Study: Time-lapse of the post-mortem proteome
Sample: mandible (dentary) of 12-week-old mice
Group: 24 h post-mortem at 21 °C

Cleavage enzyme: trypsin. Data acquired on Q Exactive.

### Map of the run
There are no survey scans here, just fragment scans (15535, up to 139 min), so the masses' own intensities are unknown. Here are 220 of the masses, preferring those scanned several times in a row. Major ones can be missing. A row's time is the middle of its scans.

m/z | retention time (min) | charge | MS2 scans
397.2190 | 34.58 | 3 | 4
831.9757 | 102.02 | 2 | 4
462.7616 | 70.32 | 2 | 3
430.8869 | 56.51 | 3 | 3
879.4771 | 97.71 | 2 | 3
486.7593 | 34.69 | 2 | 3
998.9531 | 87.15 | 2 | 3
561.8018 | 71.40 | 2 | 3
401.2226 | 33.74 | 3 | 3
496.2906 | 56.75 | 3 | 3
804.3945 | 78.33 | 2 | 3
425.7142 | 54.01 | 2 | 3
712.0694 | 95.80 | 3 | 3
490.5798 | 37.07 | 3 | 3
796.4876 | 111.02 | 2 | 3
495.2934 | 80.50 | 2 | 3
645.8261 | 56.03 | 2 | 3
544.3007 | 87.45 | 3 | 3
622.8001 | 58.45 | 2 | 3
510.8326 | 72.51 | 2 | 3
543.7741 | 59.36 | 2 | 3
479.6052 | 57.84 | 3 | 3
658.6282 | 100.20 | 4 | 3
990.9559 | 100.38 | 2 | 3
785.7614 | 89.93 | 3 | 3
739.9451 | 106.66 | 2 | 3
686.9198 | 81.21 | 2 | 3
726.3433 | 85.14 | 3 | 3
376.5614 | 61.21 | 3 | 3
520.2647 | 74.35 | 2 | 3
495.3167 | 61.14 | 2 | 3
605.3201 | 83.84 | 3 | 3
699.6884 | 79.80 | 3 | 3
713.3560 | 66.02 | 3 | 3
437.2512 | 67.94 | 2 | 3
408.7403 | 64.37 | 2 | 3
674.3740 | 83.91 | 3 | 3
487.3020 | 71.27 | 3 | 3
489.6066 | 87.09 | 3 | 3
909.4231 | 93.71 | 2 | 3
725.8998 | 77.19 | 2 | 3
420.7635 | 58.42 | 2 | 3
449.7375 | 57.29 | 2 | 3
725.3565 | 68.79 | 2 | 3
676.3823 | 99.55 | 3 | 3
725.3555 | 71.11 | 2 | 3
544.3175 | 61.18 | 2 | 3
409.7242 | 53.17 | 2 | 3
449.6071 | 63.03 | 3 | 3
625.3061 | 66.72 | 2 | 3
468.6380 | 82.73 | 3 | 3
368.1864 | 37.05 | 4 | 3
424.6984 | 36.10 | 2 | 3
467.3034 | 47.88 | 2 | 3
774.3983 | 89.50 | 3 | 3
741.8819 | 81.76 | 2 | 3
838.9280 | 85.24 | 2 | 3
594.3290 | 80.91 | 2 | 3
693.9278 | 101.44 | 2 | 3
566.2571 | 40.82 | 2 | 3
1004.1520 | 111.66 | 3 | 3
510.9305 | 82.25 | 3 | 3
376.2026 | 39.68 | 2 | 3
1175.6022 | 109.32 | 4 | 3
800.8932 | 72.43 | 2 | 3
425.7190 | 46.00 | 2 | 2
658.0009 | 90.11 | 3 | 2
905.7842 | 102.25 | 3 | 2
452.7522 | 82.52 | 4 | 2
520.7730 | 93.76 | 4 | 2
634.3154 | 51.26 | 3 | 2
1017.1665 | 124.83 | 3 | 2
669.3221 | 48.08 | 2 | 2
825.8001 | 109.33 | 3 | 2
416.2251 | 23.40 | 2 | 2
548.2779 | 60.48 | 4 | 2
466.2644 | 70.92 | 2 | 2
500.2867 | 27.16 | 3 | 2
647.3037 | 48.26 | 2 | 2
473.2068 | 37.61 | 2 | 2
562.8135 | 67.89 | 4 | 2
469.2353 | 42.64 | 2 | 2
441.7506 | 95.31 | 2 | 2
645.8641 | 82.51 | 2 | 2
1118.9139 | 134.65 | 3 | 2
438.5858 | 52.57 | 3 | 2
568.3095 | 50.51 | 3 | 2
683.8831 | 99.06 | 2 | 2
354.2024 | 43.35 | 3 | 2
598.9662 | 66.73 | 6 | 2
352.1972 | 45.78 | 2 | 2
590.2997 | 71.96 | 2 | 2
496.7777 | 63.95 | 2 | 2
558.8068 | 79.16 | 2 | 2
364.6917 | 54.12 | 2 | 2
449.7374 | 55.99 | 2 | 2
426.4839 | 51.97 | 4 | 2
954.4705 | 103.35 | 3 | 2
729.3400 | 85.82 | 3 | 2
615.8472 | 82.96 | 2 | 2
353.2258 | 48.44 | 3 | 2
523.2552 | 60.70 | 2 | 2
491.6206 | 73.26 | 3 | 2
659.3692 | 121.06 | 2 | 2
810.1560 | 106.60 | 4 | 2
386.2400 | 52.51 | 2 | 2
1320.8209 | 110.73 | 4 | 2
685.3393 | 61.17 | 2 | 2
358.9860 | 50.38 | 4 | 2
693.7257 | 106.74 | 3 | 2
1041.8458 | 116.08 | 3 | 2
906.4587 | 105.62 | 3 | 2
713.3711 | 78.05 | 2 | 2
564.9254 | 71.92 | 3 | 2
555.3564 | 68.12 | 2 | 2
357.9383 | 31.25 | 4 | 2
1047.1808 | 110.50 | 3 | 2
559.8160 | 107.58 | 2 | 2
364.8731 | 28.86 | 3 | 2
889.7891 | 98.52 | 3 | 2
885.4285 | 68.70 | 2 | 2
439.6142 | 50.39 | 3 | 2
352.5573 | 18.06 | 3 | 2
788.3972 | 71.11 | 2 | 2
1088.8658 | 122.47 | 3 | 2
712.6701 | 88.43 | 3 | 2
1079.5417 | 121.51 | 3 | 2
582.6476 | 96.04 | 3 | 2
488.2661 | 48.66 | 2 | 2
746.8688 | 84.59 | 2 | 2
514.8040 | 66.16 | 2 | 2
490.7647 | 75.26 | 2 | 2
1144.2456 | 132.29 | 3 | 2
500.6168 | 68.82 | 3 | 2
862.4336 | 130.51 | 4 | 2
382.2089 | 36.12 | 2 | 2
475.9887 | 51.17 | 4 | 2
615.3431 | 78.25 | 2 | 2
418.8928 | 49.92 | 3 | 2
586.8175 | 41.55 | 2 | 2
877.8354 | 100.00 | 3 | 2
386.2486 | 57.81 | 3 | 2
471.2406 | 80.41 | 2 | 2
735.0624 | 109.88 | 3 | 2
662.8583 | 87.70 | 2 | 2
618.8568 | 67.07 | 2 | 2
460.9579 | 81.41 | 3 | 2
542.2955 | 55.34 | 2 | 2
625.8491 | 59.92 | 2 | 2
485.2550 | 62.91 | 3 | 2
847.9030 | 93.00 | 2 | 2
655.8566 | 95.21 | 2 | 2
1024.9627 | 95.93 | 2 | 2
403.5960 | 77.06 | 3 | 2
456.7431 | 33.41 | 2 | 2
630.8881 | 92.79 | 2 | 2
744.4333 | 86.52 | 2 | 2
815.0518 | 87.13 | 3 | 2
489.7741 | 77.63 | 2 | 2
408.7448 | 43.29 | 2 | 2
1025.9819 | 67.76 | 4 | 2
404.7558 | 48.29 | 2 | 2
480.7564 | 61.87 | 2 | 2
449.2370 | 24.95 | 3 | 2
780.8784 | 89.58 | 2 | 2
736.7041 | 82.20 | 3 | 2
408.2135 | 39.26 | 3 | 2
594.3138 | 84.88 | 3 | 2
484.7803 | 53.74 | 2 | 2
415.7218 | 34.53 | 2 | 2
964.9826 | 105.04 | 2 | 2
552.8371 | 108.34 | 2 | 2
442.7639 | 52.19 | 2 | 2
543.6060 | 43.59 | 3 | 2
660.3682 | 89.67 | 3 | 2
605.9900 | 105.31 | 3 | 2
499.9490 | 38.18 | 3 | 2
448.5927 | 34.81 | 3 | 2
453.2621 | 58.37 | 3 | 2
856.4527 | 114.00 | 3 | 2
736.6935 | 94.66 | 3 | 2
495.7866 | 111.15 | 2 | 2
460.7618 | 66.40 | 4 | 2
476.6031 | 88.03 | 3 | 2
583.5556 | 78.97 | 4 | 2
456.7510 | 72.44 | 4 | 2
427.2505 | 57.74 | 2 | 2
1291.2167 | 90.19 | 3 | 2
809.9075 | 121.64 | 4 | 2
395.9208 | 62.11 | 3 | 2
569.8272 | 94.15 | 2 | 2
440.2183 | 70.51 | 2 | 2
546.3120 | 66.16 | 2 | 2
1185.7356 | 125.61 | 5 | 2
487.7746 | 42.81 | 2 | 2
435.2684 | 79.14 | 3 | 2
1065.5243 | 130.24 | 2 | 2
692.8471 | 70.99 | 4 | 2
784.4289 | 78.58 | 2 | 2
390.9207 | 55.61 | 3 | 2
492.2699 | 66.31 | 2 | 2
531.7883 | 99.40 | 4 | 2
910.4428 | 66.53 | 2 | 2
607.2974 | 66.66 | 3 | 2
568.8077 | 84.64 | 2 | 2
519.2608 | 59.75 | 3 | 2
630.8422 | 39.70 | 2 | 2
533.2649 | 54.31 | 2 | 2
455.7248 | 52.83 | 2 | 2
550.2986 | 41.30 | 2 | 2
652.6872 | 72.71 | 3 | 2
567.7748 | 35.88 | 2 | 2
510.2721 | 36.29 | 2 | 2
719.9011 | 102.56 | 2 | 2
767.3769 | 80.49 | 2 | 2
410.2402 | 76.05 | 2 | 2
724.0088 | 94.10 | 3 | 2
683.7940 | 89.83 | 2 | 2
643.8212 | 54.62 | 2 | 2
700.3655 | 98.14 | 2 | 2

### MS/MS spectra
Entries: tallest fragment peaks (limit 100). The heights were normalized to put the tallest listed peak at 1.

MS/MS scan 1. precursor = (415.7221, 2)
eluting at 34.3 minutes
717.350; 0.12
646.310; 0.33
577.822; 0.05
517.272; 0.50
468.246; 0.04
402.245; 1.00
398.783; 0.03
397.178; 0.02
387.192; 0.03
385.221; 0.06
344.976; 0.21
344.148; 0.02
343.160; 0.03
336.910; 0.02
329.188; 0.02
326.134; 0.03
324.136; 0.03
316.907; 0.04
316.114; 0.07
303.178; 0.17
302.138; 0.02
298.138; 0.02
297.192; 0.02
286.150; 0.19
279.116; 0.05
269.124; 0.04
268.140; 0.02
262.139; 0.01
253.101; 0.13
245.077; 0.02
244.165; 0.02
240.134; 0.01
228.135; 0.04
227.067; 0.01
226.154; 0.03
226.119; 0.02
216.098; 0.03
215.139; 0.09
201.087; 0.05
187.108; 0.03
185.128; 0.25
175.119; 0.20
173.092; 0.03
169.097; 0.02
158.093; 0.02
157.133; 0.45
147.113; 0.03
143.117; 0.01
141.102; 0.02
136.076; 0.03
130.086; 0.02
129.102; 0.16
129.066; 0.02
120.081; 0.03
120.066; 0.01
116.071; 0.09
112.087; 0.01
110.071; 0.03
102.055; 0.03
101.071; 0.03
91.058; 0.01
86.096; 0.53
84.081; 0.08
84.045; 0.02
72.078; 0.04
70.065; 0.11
Identified fragments: y3 (402.245), imm. L/I (86.096), y4 (517.272), a2 (157.133), y5 (646.310), b2 (185.128), y1 (175.119), y2-NH3 (286.150), y2 (303.178), y6 (717.350), int AED (316.114), y3-NH3 (385.221), int AE (201.087), int VQ (228.135), imm. E (102.055), int AE-CO (173.092), int DVQ (343.160), imm. Q (101.071), int ED (245.077), y1-NH3 (158.093), imm. E-H2O (84.045), int ED-H2O (227.067), imm. R-NH3 (112.087)
Top hit: LAEDVQR
Estimated confidence: high, 99%
Source protein: EMILIN-1 (Emilin1, Q99K41)

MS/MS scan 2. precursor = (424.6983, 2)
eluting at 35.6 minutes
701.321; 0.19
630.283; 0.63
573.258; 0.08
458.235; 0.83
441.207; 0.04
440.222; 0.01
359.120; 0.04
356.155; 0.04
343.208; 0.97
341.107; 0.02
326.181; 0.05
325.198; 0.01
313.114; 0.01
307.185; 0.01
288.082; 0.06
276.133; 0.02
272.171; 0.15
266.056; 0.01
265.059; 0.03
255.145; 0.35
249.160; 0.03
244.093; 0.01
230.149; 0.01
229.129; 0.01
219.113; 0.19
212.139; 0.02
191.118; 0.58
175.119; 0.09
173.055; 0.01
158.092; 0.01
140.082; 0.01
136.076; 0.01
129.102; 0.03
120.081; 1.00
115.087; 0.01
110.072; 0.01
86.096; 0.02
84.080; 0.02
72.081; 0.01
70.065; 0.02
Identified fragments: imm. F (120.081), y3 (343.208), y4 (458.235), y6 (630.283), a2 (191.118), y2-NH3 (255.145), b2 (219.113), y7 (701.321), y2 (272.171), y1 (175.119), y5 (573.258), int GDD (288.082), y3-NH3 (326.181), int AGDD (359.120), y4-NH3 (441.207), b3 (276.133), imm. P (70.065), int AGD (244.093), y1-NH3 (158.092), y4-H2O (440.222), y3-H2O (325.198), int GD (173.055)
Top hit: FAGDDAPR
Estimated confidence: high, 99%
Source protein: Actin, alpha skeletal muscle (Acta1, P68134) (or a close relative)

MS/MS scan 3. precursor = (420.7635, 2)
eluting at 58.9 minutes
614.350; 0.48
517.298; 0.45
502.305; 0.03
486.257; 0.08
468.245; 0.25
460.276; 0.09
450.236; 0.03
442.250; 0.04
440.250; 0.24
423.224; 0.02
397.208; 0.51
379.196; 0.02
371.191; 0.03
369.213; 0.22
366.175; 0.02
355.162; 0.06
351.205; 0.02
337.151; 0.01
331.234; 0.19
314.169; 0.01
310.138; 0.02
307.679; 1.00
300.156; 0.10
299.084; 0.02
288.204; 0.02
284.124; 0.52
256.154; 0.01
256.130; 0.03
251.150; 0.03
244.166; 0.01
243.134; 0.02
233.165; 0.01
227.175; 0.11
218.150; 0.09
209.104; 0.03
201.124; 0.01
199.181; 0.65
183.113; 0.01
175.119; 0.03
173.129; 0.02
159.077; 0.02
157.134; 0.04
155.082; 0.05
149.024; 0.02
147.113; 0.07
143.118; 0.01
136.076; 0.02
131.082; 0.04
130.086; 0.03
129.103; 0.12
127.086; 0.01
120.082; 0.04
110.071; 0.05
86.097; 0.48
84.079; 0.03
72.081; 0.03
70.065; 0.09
Identified fragments: y6²⁺ (307.679), a2 (199.181), int PGE (284.124), int LPGE (397.208), y6 (614.350), imm. L/I (86.097), y5 (517.298), int PGELA (468.245), y3 (331.234), y1-H2O (129.103), b2 (227.175), int GEL (300.156), y4 (460.276), imm. P (70.065), y2 (218.150), y1 (147.113), int PG (155.082), int GELA (371.191), y1-NH3 (130.086), int EL (243.134), int ELA (314.169), y2-NH3 (201.124), int PG-CO (127.086)
Top hit: LLPGELAK
Estimated confidence: high, 99%
Source protein: Histone H2B type 1-C/E/G (H2bc4, Q6ZWY9) (or a close relative)

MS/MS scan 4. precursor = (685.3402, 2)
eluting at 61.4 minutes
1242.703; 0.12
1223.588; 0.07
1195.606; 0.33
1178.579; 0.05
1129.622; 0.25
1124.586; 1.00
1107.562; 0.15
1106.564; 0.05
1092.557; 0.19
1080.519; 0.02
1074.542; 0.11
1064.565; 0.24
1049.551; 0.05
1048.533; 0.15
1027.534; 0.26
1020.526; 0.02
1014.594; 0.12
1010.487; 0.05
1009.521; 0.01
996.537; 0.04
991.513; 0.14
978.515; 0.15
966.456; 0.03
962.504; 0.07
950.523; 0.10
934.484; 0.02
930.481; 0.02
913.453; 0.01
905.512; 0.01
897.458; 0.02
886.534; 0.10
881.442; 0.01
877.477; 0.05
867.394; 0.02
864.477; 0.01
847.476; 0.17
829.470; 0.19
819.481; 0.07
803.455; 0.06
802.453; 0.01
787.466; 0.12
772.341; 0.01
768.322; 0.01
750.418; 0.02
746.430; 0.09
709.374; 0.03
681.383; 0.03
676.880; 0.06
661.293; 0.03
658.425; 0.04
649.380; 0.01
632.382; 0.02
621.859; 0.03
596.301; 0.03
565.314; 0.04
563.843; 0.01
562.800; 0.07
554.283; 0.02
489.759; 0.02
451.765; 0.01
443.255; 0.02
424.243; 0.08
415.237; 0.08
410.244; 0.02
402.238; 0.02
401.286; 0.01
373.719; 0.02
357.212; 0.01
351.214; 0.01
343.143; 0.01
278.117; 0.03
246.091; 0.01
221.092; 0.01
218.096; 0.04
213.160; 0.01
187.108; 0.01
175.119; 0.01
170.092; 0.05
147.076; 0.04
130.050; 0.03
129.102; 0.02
Identified fragments: y10 (1124.586), a11 (1195.606), y9 (1027.534), a10 (1064.565), b10 (1092.557), y10-NH3 (1107.562), b9 (991.513), b10-H2O (1074.542), b11 (1223.588), y10²⁺ (562.800), b8 (877.477), y1 (147.076), a2 (218.096), b5 (596.301), y2 (278.117), y6 (661.293), b6 (709.374), a6 (681.383), y1-NH3 (130.050), y8 (930.481), y10-NH3²⁺ (554.283), b2 (246.091), b3 (343.143), y9-H2O (1009.521), int PPR (351.214), y8-NH3 (913.453), int PRLPAN (649.380)
Top hit: NMPPRLPANTMQ
Estimated confidence: high, 99%
Source protein: Keratocan (Kera, O35367)

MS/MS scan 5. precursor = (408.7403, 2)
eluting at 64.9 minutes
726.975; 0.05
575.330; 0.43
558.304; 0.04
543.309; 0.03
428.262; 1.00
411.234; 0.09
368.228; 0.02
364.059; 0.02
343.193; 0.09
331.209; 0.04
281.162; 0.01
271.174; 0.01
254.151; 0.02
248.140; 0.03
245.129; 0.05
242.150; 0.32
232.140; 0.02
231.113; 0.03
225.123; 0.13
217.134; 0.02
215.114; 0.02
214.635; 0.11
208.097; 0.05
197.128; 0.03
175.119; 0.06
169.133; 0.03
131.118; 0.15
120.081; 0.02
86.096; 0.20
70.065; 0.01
Identified fragments: y4 (428.262), y5 (575.330), b2 (242.150), imm. L/I (86.096), b2-NH3 (225.123), y4²⁺ (214.635), y4-NH3 (411.234), y1 (175.119), int FP (245.129), y5-NH3 (558.304), y3 (331.209), int PV-CO (169.133), int PV (197.128), imm. F (120.081), int FP-CO (217.134), y2 (232.140), int PVG (254.151), y2-NH3 (215.114), imm. P (70.065)
Top hit: LQFPVGR
Estimated confidence: high, 99%
Source protein: Histone H2A type 2-A (Hist2h2aa1, Q6GSS7) (or a close relative)

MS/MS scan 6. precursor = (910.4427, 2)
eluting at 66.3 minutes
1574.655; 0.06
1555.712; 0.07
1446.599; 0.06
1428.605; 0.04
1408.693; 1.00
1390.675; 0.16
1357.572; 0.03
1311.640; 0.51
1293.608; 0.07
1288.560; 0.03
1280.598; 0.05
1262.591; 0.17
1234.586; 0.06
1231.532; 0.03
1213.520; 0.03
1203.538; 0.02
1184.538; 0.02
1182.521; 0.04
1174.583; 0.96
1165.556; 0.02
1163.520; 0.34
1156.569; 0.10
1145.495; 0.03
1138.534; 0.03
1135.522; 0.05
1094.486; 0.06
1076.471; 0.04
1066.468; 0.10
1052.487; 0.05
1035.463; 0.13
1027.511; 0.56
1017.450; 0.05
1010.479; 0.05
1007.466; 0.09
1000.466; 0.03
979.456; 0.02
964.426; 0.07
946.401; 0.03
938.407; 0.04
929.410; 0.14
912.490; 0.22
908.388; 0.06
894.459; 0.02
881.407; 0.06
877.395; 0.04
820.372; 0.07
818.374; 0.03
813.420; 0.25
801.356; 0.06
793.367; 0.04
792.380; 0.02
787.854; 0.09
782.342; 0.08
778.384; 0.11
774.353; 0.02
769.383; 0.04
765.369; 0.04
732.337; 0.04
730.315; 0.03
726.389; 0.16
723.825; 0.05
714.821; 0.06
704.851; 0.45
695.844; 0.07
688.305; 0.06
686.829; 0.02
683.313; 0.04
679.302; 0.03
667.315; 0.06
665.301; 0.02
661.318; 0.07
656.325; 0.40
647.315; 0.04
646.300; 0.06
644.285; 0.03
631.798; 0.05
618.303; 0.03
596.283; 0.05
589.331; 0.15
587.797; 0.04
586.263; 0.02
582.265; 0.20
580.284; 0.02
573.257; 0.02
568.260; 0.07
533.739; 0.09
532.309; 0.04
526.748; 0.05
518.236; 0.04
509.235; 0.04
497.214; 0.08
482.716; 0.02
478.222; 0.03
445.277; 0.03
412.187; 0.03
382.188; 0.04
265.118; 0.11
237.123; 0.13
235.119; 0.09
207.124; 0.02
Identified fragments: y13 (1408.693), y11 (1174.583), y10 (1027.511), y12 (1311.640), y13²⁺ (704.851), y12²⁺ (656.325), y8 (813.420), y9 (912.490), y7 (726.389), y13-H2O (1390.675), y6 (589.331), a2 (237.123), b2 (265.118), y14²⁺ (778.384), y11-H2O (1156.569), b14²⁺ (787.854), b8 (1007.466), int PH (235.119), int PHFD (497.214), y13-H2O²⁺ (695.844), b7 (908.388), b13-H2O²⁺ (714.821), b9 (1094.486), b5 (646.300), b12²⁺ (688.305), int PHFDV (596.283), b13²⁺ (723.825), y10-NH3 (1010.479), b6 (793.367), y11²⁺ (587.797), a6 (765.369), y12-H2O²⁺ (647.315), int FPH (382.188), int PHFDVS (683.313), y5 (532.309), b4 (509.235), y14-H2O²⁺ (769.383), b12-H2O²⁺ (679.302), b11 (1288.560), b3 (412.187), a5 (618.303), y4 (445.277), int PH-CO (207.124)
Top hit: TYFPHFDVSHGSAQVK
Estimated confidence: high, 99%
Source protein: Hemoglobin subunit alpha (Hba, P01942) (or a close relative)

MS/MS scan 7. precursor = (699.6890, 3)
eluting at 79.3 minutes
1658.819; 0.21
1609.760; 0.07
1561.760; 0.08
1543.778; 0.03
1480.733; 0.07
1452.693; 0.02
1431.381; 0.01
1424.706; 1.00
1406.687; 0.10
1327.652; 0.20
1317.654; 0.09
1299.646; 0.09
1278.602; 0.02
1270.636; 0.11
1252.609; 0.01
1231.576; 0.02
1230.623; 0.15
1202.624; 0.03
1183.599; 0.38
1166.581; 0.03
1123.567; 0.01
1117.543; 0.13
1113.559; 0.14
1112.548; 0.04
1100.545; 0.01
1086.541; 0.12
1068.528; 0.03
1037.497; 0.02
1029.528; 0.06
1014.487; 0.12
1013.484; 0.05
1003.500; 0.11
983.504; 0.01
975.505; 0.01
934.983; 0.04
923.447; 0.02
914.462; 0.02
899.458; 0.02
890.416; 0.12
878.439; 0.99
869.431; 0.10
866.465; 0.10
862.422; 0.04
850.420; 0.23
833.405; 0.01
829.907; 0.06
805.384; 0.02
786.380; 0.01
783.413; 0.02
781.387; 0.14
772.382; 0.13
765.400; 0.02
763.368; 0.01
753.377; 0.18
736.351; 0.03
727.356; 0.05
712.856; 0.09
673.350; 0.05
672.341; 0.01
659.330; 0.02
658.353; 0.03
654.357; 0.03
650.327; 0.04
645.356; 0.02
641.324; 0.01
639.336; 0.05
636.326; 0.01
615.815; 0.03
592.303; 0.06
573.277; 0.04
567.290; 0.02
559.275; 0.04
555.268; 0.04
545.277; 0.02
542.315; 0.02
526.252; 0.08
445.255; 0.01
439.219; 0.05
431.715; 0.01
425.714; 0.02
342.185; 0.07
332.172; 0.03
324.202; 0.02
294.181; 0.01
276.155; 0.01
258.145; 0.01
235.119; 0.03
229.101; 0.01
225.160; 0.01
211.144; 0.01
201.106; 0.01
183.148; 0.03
Identified fragments: y13 (1424.706), y16²⁺ (878.439), y10 (1183.599), y12 (1327.652), y6 (753.377), y14²⁺ (781.387), y14-H2O²⁺ (772.382), y9 (1086.541), y11 (1270.636), y7 (866.465), y16-H2O²⁺ (869.431), y13-H2O (1406.687), y13²⁺ (712.856), y14 (1561.760), y4 (526.252), b3 (342.185), y8 (1029.528), y10²⁺ (592.303), b6 (673.350), y5 (639.336), y3 (439.219), y17²⁺ (934.983), int PPHPGS (573.277), b11 (1068.528), int PPH (332.172), int PGYINL (658.353), int PL-CO (183.148), y6-NH3 (736.351), int PH (235.119), y10-NH3 (1166.581), a6 (645.356), b9 (914.462), int LPPH (445.255), y2-H2O (258.145), int PL (211.144), y2 (276.155), y11-H2O (1252.609), a2 (201.106), y18²⁺ (983.504), b2 (229.101)
Top hit: MPLPPHPGSPGYINLSYEK
Estimated confidence: high, 99%
Source protein: Amelogenin, X isoform (Amelx, P63277)

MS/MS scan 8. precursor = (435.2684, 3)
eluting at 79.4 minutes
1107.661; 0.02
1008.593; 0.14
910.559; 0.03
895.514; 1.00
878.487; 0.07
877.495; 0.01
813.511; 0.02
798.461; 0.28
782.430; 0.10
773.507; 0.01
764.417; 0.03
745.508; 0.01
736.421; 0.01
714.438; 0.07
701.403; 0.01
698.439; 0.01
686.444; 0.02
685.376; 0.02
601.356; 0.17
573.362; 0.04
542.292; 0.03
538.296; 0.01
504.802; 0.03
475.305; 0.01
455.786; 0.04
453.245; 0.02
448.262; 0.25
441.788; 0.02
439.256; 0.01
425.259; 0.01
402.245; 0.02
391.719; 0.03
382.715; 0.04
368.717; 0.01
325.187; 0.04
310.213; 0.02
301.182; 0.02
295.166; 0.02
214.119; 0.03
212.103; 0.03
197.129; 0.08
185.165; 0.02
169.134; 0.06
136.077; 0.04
Identified fragments: y7 (895.514), y6 (798.461), y7²⁺ (448.262), int PPRIH (601.356), y8 (1008.593), b2 (197.129), y7-NH3 (878.487), a2 (169.134), imm. Y (136.077), int PPRIHY (764.417), y8²⁺ (504.802), y2 (295.166), int PVI (310.213), y9 (1107.661), y10³⁺ (402.245), y5 (701.403)
Top hit: VPVIPPRIHYL
Estimated confidence: high, 99%
Source protein: Prolargin (Prelp, Q9JK53)

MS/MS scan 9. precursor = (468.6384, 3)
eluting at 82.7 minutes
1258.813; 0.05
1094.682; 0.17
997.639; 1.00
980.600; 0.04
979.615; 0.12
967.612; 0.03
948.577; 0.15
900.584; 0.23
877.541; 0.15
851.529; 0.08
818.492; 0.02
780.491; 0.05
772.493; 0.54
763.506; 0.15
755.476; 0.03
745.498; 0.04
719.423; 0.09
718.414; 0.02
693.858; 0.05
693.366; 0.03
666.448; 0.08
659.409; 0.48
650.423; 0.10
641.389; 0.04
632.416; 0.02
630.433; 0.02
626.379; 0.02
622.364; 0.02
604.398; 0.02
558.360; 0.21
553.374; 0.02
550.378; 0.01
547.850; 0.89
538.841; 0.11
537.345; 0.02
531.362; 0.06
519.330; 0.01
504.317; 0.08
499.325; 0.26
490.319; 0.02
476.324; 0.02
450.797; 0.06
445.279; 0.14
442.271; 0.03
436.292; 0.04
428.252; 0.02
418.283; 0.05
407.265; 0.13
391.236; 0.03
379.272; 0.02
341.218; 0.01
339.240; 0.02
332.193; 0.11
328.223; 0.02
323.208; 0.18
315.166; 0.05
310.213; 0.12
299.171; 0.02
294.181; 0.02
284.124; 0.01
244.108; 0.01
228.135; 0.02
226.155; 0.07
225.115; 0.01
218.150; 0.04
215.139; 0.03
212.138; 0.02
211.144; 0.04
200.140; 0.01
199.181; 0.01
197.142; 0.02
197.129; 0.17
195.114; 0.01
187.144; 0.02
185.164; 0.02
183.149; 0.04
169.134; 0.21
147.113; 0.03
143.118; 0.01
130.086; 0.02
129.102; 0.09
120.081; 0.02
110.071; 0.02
Identified fragments: y9 (997.639), y10²⁺ (547.850), y7 (772.493), y6 (659.409), y9²⁺ (499.325), y8 (900.584), a2 (169.134), y5 (558.360), int PPK (323.208), y10 (1094.682), b2 (197.129), y4 (445.279), b4 (407.265), b3 (310.213), y10-H2O²⁺ (538.841), y3 (332.193), int PPKLTL (650.423), y1-H2O (129.102), b5 (504.317), int PK (226.155), y8²⁺ (450.797), y3-NH3 (315.166), b7 (745.498), y2 (218.150), int LP-CO (183.149), int LPPK (436.292), int LP (211.144), y1 (147.113), int LT (215.139), int LT-CO (187.144), y11²⁺ (604.398), int PKL (339.240), int PKLTL (553.374), b6 (632.416), int LN (228.135), y4-NH3 (428.252), int LTL (328.223), a4 (379.272), int LNA (299.171), y1-NH3 (130.086), y9-H2O²⁺ (490.319), a5 (476.324), int LLN (341.218), int PP (195.114), y2-H2O (200.140)
Top hit: PVLPPKLTLLNAK
Estimated confidence: high, 99%
Source protein: Mimecan (Ogn, Q62000)

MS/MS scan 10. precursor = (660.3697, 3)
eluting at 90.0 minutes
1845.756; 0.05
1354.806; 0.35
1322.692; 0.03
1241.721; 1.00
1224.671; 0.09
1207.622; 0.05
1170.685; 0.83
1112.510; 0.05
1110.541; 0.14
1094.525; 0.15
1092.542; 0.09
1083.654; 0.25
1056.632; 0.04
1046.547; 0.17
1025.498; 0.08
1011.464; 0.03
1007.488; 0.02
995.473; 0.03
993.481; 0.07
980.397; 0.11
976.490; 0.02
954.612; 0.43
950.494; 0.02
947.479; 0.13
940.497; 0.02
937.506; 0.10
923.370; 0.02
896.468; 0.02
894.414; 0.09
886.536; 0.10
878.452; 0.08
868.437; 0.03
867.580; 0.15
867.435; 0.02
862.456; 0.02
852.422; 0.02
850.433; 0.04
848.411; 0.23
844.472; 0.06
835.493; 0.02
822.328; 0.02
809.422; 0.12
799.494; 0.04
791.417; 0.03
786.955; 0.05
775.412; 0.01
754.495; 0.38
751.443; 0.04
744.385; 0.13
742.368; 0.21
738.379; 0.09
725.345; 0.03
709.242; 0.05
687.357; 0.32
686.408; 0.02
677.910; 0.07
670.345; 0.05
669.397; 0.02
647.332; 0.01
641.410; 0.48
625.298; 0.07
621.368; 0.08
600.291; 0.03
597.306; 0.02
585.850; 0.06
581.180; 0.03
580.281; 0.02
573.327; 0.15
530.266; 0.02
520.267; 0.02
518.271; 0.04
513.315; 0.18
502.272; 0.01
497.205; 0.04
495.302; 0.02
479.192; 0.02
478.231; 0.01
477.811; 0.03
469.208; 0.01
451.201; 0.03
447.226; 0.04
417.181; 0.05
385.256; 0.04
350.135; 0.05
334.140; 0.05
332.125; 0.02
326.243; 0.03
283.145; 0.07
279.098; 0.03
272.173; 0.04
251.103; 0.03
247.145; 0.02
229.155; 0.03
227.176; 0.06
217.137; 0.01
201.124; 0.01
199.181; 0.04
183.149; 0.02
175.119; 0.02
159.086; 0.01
Identified fragments: y11 (1241.721), y10 (1170.685), y5 (641.410), y8 (954.612), y6 (754.495), y12 (1354.806), y9 (1083.654), y4 (513.315), b10-H2O (1094.525), y7 (867.580), b7 (809.422), b6 (738.379), b8-H2O (878.452), b9 (1025.498), y11²⁺ (621.368), y12²⁺ (677.910), b5 (625.298), int LI (227.176), y15²⁺ (844.472), y10²⁺ (585.850), int YDA (350.135), int DAF (334.140), y14²⁺ (786.955), y13²⁺ (751.443), int LI-CO (199.181), y2 (272.173), int DAFL (447.226), y3 (385.256), int YDAF (497.205), y8²⁺ (477.811), b7-H2O (791.417), int YD-CO (251.103), int YD (279.098), b9-H2O (1007.488), y4-H2O (495.302), y12-NH3²⁺ (669.397), a5 (597.306), y1 (175.119), int SL (201.124), b4 (478.231)
Top hit: KYDAFLASESLIKQIPR
Estimated confidence: high, 99%
Source protein: Large ribosomal subunit protein uL1 (Rpl10a, P53026)

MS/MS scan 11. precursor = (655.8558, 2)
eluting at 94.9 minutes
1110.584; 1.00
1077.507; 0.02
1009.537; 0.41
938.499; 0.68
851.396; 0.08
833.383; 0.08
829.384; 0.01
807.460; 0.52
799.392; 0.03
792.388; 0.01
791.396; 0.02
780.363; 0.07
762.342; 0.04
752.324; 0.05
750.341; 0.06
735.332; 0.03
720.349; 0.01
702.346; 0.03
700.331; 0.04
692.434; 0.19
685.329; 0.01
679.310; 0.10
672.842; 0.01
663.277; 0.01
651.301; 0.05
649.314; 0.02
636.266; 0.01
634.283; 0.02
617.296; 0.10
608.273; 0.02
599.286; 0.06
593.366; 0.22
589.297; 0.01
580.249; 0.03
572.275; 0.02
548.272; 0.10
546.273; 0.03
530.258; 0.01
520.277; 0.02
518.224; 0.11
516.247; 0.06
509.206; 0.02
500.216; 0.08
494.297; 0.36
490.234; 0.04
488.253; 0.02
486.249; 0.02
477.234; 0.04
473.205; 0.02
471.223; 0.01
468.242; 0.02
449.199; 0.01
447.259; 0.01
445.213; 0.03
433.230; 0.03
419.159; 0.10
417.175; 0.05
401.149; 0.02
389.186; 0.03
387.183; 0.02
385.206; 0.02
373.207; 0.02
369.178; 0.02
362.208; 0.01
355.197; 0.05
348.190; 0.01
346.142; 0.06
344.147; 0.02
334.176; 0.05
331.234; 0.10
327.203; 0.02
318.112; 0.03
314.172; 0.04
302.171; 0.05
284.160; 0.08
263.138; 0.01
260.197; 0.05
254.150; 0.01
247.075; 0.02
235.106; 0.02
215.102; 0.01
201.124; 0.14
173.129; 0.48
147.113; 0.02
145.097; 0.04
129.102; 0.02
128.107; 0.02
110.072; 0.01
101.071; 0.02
Identified fragments: y10 (1110.584), y8 (938.499), y7 (807.460), a2 (173.129), y9 (1009.537), y4 (494.297), y5 (593.366), y6 (692.434), b2 (201.124), y3 (331.234), int TAMD (419.159), b3-H2O (284.160), int MDV (346.142), y2 (260.197), b3 (302.171), b4-H2O (355.197), int VYA (334.176), int DVV (314.172), b7-H2O (700.331), int DVVY (477.234), int MDVV (445.213), int AMD (318.112), y1-H2O (129.102), int MD (247.075), y1 (147.113), int YA (235.106), b4 (373.207), int VVY (362.208), int YAL (348.190), int VYAL (447.259), int VY (263.138), int DV (215.102)
Top hit: TVTAMDVVYALK
Estimated confidence: high, 99%
Source protein: Histone H4 (H4c1, P62806)

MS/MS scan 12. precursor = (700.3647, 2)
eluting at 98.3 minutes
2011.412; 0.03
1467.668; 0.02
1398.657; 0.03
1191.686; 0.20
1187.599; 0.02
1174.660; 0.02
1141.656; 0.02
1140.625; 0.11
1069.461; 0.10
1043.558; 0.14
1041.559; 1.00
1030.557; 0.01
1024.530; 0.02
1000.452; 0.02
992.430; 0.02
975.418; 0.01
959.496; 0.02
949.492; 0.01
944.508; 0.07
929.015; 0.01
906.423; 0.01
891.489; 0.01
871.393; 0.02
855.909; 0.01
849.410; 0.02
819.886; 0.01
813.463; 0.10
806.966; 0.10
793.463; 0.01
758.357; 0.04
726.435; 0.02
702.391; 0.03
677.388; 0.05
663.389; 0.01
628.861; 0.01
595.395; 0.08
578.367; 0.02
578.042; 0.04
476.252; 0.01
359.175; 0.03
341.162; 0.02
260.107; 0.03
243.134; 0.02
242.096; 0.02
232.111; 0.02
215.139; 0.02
Identified fragments: y9 (1041.559), y10 (1140.625), y7 (813.463), y5 (595.395), y8 (944.508), b3 (359.175), b2 (260.107), y5-NH3 (578.367), y9-NH3 (1024.530), y6 (726.435), b3-H2O (341.162), a2 (232.111), b2-H2O (242.096)
Top hit: QMVPMSMPPILR
Estimated confidence: high, 99%
Source protein: Alpha-1-antitrypsin 1-1 (Serpina1a, P07758)

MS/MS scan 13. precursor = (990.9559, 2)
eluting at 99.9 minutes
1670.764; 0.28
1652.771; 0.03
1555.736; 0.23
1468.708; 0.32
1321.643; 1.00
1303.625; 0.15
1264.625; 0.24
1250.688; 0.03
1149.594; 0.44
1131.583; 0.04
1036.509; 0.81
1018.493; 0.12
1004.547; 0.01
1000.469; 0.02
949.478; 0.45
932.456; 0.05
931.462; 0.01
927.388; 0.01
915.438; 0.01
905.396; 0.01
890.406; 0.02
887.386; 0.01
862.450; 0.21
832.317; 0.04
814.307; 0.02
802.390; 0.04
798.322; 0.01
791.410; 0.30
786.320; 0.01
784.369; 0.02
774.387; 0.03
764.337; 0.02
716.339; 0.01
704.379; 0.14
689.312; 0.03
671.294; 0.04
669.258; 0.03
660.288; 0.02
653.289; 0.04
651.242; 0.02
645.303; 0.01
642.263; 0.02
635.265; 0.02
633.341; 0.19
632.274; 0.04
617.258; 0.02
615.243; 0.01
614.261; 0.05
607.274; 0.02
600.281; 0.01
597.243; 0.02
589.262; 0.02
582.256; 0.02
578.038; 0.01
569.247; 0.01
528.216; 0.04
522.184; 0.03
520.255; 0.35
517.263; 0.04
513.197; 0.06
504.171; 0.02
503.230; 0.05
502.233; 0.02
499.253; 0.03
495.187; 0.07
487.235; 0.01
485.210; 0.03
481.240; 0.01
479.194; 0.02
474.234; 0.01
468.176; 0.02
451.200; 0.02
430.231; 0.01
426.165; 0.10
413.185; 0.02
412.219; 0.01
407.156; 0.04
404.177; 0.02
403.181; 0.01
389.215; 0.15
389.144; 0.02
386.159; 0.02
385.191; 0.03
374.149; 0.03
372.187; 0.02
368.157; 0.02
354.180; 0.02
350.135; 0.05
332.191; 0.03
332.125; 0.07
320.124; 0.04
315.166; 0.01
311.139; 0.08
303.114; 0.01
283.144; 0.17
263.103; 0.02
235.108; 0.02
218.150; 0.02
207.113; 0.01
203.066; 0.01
Identified fragments: y14 (1321.643), y11 (1036.509), y10 (949.478), y12 (1149.594), y5 (520.255), y15 (1468.708), y8 (791.410), y17 (1670.764), y13 (1264.625), y16 (1555.736), y9 (862.450), y6 (633.341), a2 (283.144), y14-H2O (1303.625), y4 (389.215), y7 (704.379), y11-H2O (1018.493), b3 (426.165), b2 (311.139), int FDS-H2O (332.125), b4-H2O (495.187), b4 (513.197), y5-NH3 (503.230), y10-NH3 (932.456), int FDS (350.135), y12-H2O (1131.583), int DSFG (407.156), int FGD (320.124), b7 (832.317), y3 (332.191), y8-NH3 (774.387), int MGNA (374.149), y17-H2O (1652.771), y4-NH3 (372.187), b5-H2O (642.263), int FD (263.103), y2 (218.150), b7-H2O (814.307), int SF (235.108), int MGN (303.114), int DLSS (403.181), int SF-CO (207.113), int DS (203.066), y10-H2O (931.462), y3-NH3 (315.166), b8-H2O (927.388)
Top hit: YFDSFGDLSSASAIMGNAK
Estimated confidence: high, 99%
Source protein: Hemoglobin subunit beta-1 (Hbb-b1, P02088) (or a close relative)

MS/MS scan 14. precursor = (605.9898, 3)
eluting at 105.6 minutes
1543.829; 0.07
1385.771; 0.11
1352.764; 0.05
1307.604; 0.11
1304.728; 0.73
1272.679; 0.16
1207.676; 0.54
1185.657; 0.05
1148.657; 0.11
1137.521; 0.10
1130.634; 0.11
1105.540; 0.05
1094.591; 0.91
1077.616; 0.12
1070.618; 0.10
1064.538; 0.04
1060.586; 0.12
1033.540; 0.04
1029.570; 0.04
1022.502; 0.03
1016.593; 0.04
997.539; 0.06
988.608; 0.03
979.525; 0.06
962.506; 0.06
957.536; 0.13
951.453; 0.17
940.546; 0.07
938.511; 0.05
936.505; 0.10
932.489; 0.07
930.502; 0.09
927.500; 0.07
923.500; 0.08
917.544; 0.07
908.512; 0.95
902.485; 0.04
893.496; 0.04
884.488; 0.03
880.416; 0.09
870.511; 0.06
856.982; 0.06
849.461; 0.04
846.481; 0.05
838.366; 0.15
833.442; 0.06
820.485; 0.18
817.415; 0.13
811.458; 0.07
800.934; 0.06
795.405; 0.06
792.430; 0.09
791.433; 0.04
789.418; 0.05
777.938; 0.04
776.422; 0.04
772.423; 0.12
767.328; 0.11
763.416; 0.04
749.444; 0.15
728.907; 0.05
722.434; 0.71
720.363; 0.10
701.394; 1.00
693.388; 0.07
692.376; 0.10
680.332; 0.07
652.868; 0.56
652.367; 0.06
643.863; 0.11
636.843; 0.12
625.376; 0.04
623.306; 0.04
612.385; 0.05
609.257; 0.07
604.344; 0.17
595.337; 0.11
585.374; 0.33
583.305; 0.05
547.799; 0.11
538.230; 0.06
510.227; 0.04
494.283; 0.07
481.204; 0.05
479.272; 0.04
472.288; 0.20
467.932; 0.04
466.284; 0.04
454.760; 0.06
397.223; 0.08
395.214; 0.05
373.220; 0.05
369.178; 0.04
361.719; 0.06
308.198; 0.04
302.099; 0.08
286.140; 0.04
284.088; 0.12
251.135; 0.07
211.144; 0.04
Identified fragments: y11²⁺ (701.394), y7 (908.512), y8 (1094.591), y10 (1304.728), y6 (722.434), y10²⁺ (652.868), y9 (1207.676), y5 (585.374), y4 (472.288), y9²⁺ (604.344), int PPLWWH (817.415), b3-H2O (284.088), y8²⁺ (547.799), y9-H2O²⁺ (595.337), y10-H2O²⁺ (643.863), int PLWWH (720.363), b3 (302.099), int PLW (397.223), int PLWWHI (833.442), y6²⁺ (361.719), y7²⁺ (454.760), int PLWW (583.305), y3 (373.220), int WWH (510.227), int LPP (308.198), int LWWH (623.306), int LP (211.144), int GDL (286.140)
Top hit: EGDLPPLWWHIVTRP
Estimated confidence: high, 99%
Source protein: NADH dehydrogenase [ubiquinone] 1 beta subcomplex subunit 9 (Ndufb9, Q9CQJ8)

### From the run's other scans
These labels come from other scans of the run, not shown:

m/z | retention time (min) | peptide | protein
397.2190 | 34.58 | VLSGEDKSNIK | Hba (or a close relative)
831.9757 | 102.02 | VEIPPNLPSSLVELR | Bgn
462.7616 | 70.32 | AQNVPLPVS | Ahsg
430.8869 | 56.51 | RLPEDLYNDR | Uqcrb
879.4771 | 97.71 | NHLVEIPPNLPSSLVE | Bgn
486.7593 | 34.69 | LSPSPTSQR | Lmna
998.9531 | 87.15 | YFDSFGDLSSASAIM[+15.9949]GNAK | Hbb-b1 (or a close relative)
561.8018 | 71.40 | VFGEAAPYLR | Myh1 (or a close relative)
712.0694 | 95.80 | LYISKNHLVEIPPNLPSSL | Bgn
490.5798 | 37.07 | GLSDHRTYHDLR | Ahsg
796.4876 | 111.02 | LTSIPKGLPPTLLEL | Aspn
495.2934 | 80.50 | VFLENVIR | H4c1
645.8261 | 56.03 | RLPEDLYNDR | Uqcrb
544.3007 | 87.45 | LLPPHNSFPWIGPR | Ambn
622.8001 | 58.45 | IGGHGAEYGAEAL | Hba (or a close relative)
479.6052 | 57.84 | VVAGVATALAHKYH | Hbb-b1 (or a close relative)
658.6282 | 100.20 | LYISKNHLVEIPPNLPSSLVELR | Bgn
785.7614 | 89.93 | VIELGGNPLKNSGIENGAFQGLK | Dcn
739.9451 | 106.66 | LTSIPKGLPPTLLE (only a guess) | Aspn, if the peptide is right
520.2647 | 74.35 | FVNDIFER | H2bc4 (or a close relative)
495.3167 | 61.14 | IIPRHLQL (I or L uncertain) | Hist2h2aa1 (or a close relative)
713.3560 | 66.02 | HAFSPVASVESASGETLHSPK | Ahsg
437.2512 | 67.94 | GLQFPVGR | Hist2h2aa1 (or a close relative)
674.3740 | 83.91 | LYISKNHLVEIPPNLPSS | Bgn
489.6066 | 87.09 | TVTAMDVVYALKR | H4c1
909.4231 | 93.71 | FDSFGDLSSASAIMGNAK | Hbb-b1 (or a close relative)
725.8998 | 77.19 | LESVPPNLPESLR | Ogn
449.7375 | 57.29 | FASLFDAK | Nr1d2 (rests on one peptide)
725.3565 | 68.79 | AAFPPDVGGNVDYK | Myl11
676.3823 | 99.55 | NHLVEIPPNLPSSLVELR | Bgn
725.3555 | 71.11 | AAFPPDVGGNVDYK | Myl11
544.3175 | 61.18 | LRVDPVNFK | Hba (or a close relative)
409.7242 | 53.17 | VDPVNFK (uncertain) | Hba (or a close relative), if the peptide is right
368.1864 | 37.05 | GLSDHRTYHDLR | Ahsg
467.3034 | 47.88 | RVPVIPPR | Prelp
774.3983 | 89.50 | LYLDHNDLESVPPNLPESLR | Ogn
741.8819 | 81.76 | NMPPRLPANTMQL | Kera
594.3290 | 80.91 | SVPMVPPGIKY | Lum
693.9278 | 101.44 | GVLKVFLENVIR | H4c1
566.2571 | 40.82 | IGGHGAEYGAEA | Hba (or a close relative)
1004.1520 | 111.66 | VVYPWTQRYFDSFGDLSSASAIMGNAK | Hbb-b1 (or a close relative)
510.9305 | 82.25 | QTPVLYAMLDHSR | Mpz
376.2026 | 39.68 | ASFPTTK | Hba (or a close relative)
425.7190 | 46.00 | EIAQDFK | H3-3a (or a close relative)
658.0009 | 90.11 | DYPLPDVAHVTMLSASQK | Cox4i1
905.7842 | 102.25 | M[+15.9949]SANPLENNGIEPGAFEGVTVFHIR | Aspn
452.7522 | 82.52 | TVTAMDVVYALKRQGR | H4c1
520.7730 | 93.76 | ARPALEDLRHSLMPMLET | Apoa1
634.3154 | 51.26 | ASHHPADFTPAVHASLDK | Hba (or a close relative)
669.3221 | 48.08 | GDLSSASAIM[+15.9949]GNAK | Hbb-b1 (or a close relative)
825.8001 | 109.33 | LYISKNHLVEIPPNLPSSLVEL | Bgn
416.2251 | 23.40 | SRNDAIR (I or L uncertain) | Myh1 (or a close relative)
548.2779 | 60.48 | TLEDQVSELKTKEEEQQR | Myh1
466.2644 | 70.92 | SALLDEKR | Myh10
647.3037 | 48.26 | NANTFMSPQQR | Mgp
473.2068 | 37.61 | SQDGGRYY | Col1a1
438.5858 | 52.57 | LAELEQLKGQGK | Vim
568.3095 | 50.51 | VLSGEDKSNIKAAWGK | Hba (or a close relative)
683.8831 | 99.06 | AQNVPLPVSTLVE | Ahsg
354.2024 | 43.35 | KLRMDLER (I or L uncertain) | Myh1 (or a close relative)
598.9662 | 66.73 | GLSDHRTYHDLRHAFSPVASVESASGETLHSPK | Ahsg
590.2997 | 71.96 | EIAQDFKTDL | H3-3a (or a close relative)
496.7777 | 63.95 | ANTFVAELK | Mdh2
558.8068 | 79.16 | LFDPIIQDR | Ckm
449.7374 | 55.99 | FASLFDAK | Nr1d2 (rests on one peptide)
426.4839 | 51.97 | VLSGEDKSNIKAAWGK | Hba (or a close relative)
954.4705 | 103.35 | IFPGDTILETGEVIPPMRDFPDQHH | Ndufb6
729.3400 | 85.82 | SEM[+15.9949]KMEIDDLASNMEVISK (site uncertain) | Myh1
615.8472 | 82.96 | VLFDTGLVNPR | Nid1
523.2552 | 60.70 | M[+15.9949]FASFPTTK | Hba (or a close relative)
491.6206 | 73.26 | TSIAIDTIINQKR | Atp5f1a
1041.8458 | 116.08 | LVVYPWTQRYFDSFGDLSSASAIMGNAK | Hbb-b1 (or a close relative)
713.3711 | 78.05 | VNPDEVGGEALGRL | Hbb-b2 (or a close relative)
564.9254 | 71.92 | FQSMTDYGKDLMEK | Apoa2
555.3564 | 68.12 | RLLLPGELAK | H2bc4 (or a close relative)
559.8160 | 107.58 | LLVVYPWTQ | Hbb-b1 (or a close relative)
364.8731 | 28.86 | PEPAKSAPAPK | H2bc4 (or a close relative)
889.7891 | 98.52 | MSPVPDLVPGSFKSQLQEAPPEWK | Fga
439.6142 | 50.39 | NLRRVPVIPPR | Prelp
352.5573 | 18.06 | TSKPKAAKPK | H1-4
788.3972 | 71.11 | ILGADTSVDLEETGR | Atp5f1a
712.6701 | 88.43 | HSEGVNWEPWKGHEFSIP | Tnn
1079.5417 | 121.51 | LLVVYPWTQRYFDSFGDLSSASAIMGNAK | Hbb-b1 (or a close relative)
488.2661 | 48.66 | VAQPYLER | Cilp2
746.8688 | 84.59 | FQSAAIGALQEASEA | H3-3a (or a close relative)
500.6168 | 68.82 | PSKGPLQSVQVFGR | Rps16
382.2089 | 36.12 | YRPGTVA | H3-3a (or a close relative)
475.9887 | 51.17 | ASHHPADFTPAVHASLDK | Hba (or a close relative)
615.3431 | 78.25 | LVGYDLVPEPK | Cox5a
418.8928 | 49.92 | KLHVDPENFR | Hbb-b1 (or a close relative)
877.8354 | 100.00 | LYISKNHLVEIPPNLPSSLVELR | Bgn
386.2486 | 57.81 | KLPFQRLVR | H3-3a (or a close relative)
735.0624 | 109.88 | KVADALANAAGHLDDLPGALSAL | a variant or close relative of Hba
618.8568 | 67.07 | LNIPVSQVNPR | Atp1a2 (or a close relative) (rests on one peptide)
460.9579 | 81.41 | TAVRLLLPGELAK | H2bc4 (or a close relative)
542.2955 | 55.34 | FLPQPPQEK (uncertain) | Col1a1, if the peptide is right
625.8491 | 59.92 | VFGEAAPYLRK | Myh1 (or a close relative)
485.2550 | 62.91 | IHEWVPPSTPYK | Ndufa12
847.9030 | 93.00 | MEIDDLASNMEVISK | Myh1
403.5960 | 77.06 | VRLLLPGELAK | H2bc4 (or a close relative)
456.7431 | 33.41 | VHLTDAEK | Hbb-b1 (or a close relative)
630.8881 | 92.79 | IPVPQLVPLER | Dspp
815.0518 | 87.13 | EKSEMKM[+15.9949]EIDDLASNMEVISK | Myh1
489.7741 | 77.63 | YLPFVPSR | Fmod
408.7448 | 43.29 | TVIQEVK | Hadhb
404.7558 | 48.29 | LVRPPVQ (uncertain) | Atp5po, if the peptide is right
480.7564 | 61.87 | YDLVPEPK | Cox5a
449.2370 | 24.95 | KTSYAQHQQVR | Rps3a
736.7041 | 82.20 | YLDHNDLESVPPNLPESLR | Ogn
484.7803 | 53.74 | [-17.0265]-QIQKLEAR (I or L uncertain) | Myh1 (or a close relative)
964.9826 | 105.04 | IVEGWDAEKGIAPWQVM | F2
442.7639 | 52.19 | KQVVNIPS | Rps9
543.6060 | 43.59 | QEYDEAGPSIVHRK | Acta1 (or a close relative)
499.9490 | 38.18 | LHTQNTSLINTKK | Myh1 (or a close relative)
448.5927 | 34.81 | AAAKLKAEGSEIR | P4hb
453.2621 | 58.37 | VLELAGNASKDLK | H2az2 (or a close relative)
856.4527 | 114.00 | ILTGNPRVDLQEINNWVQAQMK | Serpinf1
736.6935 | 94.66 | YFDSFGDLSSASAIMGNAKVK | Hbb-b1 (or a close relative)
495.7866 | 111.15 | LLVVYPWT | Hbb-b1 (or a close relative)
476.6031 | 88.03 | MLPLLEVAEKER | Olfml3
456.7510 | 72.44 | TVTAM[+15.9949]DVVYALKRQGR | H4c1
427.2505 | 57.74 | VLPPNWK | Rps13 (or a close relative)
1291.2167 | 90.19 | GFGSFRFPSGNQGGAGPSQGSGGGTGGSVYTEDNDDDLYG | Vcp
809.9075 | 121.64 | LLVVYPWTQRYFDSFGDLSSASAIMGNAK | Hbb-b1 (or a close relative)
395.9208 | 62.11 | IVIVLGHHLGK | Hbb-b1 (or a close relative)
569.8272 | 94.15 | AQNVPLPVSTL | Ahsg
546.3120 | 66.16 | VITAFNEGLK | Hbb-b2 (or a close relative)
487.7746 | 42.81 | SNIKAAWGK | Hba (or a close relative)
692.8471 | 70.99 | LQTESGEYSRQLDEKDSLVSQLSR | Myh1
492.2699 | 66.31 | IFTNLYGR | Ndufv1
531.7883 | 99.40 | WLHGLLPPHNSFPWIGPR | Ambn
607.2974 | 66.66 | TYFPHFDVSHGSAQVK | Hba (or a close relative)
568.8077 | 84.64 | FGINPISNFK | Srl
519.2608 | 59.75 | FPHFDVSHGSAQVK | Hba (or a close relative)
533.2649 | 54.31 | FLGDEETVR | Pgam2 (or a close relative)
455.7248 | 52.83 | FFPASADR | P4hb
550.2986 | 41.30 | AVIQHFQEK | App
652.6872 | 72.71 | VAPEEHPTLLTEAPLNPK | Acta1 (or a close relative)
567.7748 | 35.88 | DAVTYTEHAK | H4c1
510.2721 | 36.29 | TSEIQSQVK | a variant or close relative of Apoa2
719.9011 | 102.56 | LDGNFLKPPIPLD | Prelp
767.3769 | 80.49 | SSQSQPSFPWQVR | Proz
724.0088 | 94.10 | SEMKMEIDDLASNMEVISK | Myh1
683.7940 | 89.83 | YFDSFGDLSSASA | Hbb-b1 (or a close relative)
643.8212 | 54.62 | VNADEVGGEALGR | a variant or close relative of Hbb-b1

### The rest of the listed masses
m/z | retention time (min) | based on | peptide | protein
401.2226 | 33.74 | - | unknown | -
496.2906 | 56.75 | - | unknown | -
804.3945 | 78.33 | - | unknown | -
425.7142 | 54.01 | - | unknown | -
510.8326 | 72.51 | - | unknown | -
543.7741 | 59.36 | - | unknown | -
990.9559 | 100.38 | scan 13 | YFDSFGDLSSASAIMGNAK | Hbb-b1 (or a close relative)
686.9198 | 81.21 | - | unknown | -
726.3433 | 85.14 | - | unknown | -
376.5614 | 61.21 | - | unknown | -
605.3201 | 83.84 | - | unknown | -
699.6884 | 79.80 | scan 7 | MPLPPHPGSPGYINLSYEK | Amelx
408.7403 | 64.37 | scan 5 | LQFPVGR | Hist2h2aa1 (or a close relative)
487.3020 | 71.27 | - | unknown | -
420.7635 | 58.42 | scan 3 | LLPGELAK | H2bc4 (or a close relative)
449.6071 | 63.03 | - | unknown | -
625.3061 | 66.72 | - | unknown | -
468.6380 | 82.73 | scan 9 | PVLPPKLTLLNAK | Ogn
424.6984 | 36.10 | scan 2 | FAGDDAPR | Acta1 (or a close relative)
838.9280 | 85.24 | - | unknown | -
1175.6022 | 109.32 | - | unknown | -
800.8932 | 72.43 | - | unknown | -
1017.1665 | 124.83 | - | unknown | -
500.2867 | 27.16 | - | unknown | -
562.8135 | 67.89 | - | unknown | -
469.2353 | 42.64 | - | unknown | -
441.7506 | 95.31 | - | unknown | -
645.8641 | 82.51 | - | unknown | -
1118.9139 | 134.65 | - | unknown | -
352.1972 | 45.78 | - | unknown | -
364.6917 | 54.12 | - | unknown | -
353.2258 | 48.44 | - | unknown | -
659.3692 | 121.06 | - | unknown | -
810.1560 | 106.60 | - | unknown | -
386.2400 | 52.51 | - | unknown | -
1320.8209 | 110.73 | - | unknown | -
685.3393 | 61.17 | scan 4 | NMPPRLPANTMQ | Kera
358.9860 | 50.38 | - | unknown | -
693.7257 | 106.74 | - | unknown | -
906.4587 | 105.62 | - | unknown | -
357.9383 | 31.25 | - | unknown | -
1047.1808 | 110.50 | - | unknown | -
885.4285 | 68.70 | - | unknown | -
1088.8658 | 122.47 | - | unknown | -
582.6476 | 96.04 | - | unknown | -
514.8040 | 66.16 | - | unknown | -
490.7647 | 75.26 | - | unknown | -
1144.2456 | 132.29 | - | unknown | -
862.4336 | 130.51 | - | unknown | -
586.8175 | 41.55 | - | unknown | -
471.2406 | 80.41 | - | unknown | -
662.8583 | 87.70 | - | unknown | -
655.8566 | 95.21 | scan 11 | TVTAMDVVYALK | H4c1
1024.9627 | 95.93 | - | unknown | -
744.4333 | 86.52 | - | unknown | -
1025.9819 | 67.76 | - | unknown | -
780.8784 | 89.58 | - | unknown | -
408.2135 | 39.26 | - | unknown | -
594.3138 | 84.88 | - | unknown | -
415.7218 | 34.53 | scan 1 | LAEDVQR | Emilin1
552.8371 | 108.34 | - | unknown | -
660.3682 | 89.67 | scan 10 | KYDAFLASESLIKQIPR | Rpl10a
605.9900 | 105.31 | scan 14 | EGDLPPLWWHIVTRP | Ndufb9
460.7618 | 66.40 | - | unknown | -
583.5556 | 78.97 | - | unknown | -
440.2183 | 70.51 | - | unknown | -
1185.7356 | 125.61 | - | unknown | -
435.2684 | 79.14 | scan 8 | VPVIPPRIHYL | Prelp
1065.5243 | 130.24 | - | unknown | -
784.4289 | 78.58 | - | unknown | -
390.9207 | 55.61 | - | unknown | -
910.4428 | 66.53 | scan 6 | TYFPHFDVSHGSAQVK | Hba (or a close relative)
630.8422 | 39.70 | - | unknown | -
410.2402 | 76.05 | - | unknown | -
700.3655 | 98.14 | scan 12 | QMVPMSMPPILR | Serpina1a

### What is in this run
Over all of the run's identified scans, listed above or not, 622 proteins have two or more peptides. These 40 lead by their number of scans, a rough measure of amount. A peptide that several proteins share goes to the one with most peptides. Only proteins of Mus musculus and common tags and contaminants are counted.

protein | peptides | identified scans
Myosin-1 (Myh1, Q5SX40) | 302 | 426
Hemoglobin subunit alpha (Hba, P01942) | 148 | 288
Hemoglobin subunit beta-1 (Hbb-b1, P02088) | 122 | 280
Actin, alpha skeletal muscle (Acta1, P68134) | 102 | 169
Histone H4 (H4c1, P62806) | 70 | 135
Periostin (Postn, Q62009) | 106 | 125
Biglycan (Bgn, P28653) | 78 | 122
Apolipoprotein A-I (Apoa1, Q00623) | 80 | 107
Histone H2B type 1-C/E/G (H2bc4, Q6ZWY9) (or a close relative) | 64 | 107
Alpha-2-HS-glycoprotein (Ahsg, P29699) | 61 | 102
Decorin (Dcn, P28654) | 72 | 99
Histone H2A type 2-A (Hist2h2aa1, Q6GSS7) (or a close relative) | 67 | 95
Collagen alpha-1(XII) chain (Col12a1, Q60847) | 71 | 83
Prolargin (Prelp, Q9JK53) | 59 | 83
Titin (Ttn, A2ASS6) | 76 | 80
Asporin (Aspn, Q99MQ4) | 66 | 79
Serpin H1 (Serpinh1, P19324) | 64 | 73
Pigment epithelium-derived factor (Serpinf1, P97298) | 61 | 72
Prelamin-A/C (Lmna, P48678) | 59 | 72
Plectin (Plec, Q9QXS1) | 62 | 64
Myosin light chain 1/3, skeletal muscle isoform (Myl1, P05977) | 52 | 64
Collagen alpha-3(VI) chain (Col6a3, E9PWQ3) | 58 | 63
Collagen alpha-1(I) chain (Col1a1, P11087) | 48 | 63
Tenascin-N (Tnn, Q80Z71) | 50 | 62
Myosin regulatory light chain 11 (Myl11, P97457) | 44 | 62
Periaxin (Prx, O55103) | 52 | 61
Myosin-4 (Myh4, Q5SX39) | 48 | 59
Collagen alpha-1(VI) chain (Col6a1, Q04857) | 44 | 59
Cartilage intermediate layer protein 2 (Cilp2, D3Z7H8) | 44 | 58
Hemoglobin subunit beta-2 (Hbb-b2, P02089) | 36 | 58
Glyceraldehyde-3-phosphate dehydrogenase (Gapdh, P16858) | 48 | 52
Sarcoplasmic/endoplasmic reticulum calcium ATPase 1 (Atp2a1, Q8R429) | 42 | 51
Histone H3.3 (H3-3a, P84244) (or a close relative) | 36 | 51
ATP synthase F(1) complex subunit alpha, mitochondrial (Atp5f1a, Q03265) | 37 | 50
Myosin-9 (Myh9, Q8VDD5) | 42 | 49
Keratocan (Kera, O35367) | 35 | 49
Vimentin (Vim, P20152) | 42 | 48
Endoplasmic reticulum chaperone BiP (Hspa5, P20029) | 41 | 48
Lumican (Lum, P51885) | 34 | 48
Creatine kinase M-type (Ckm, P07310) | 39 | 47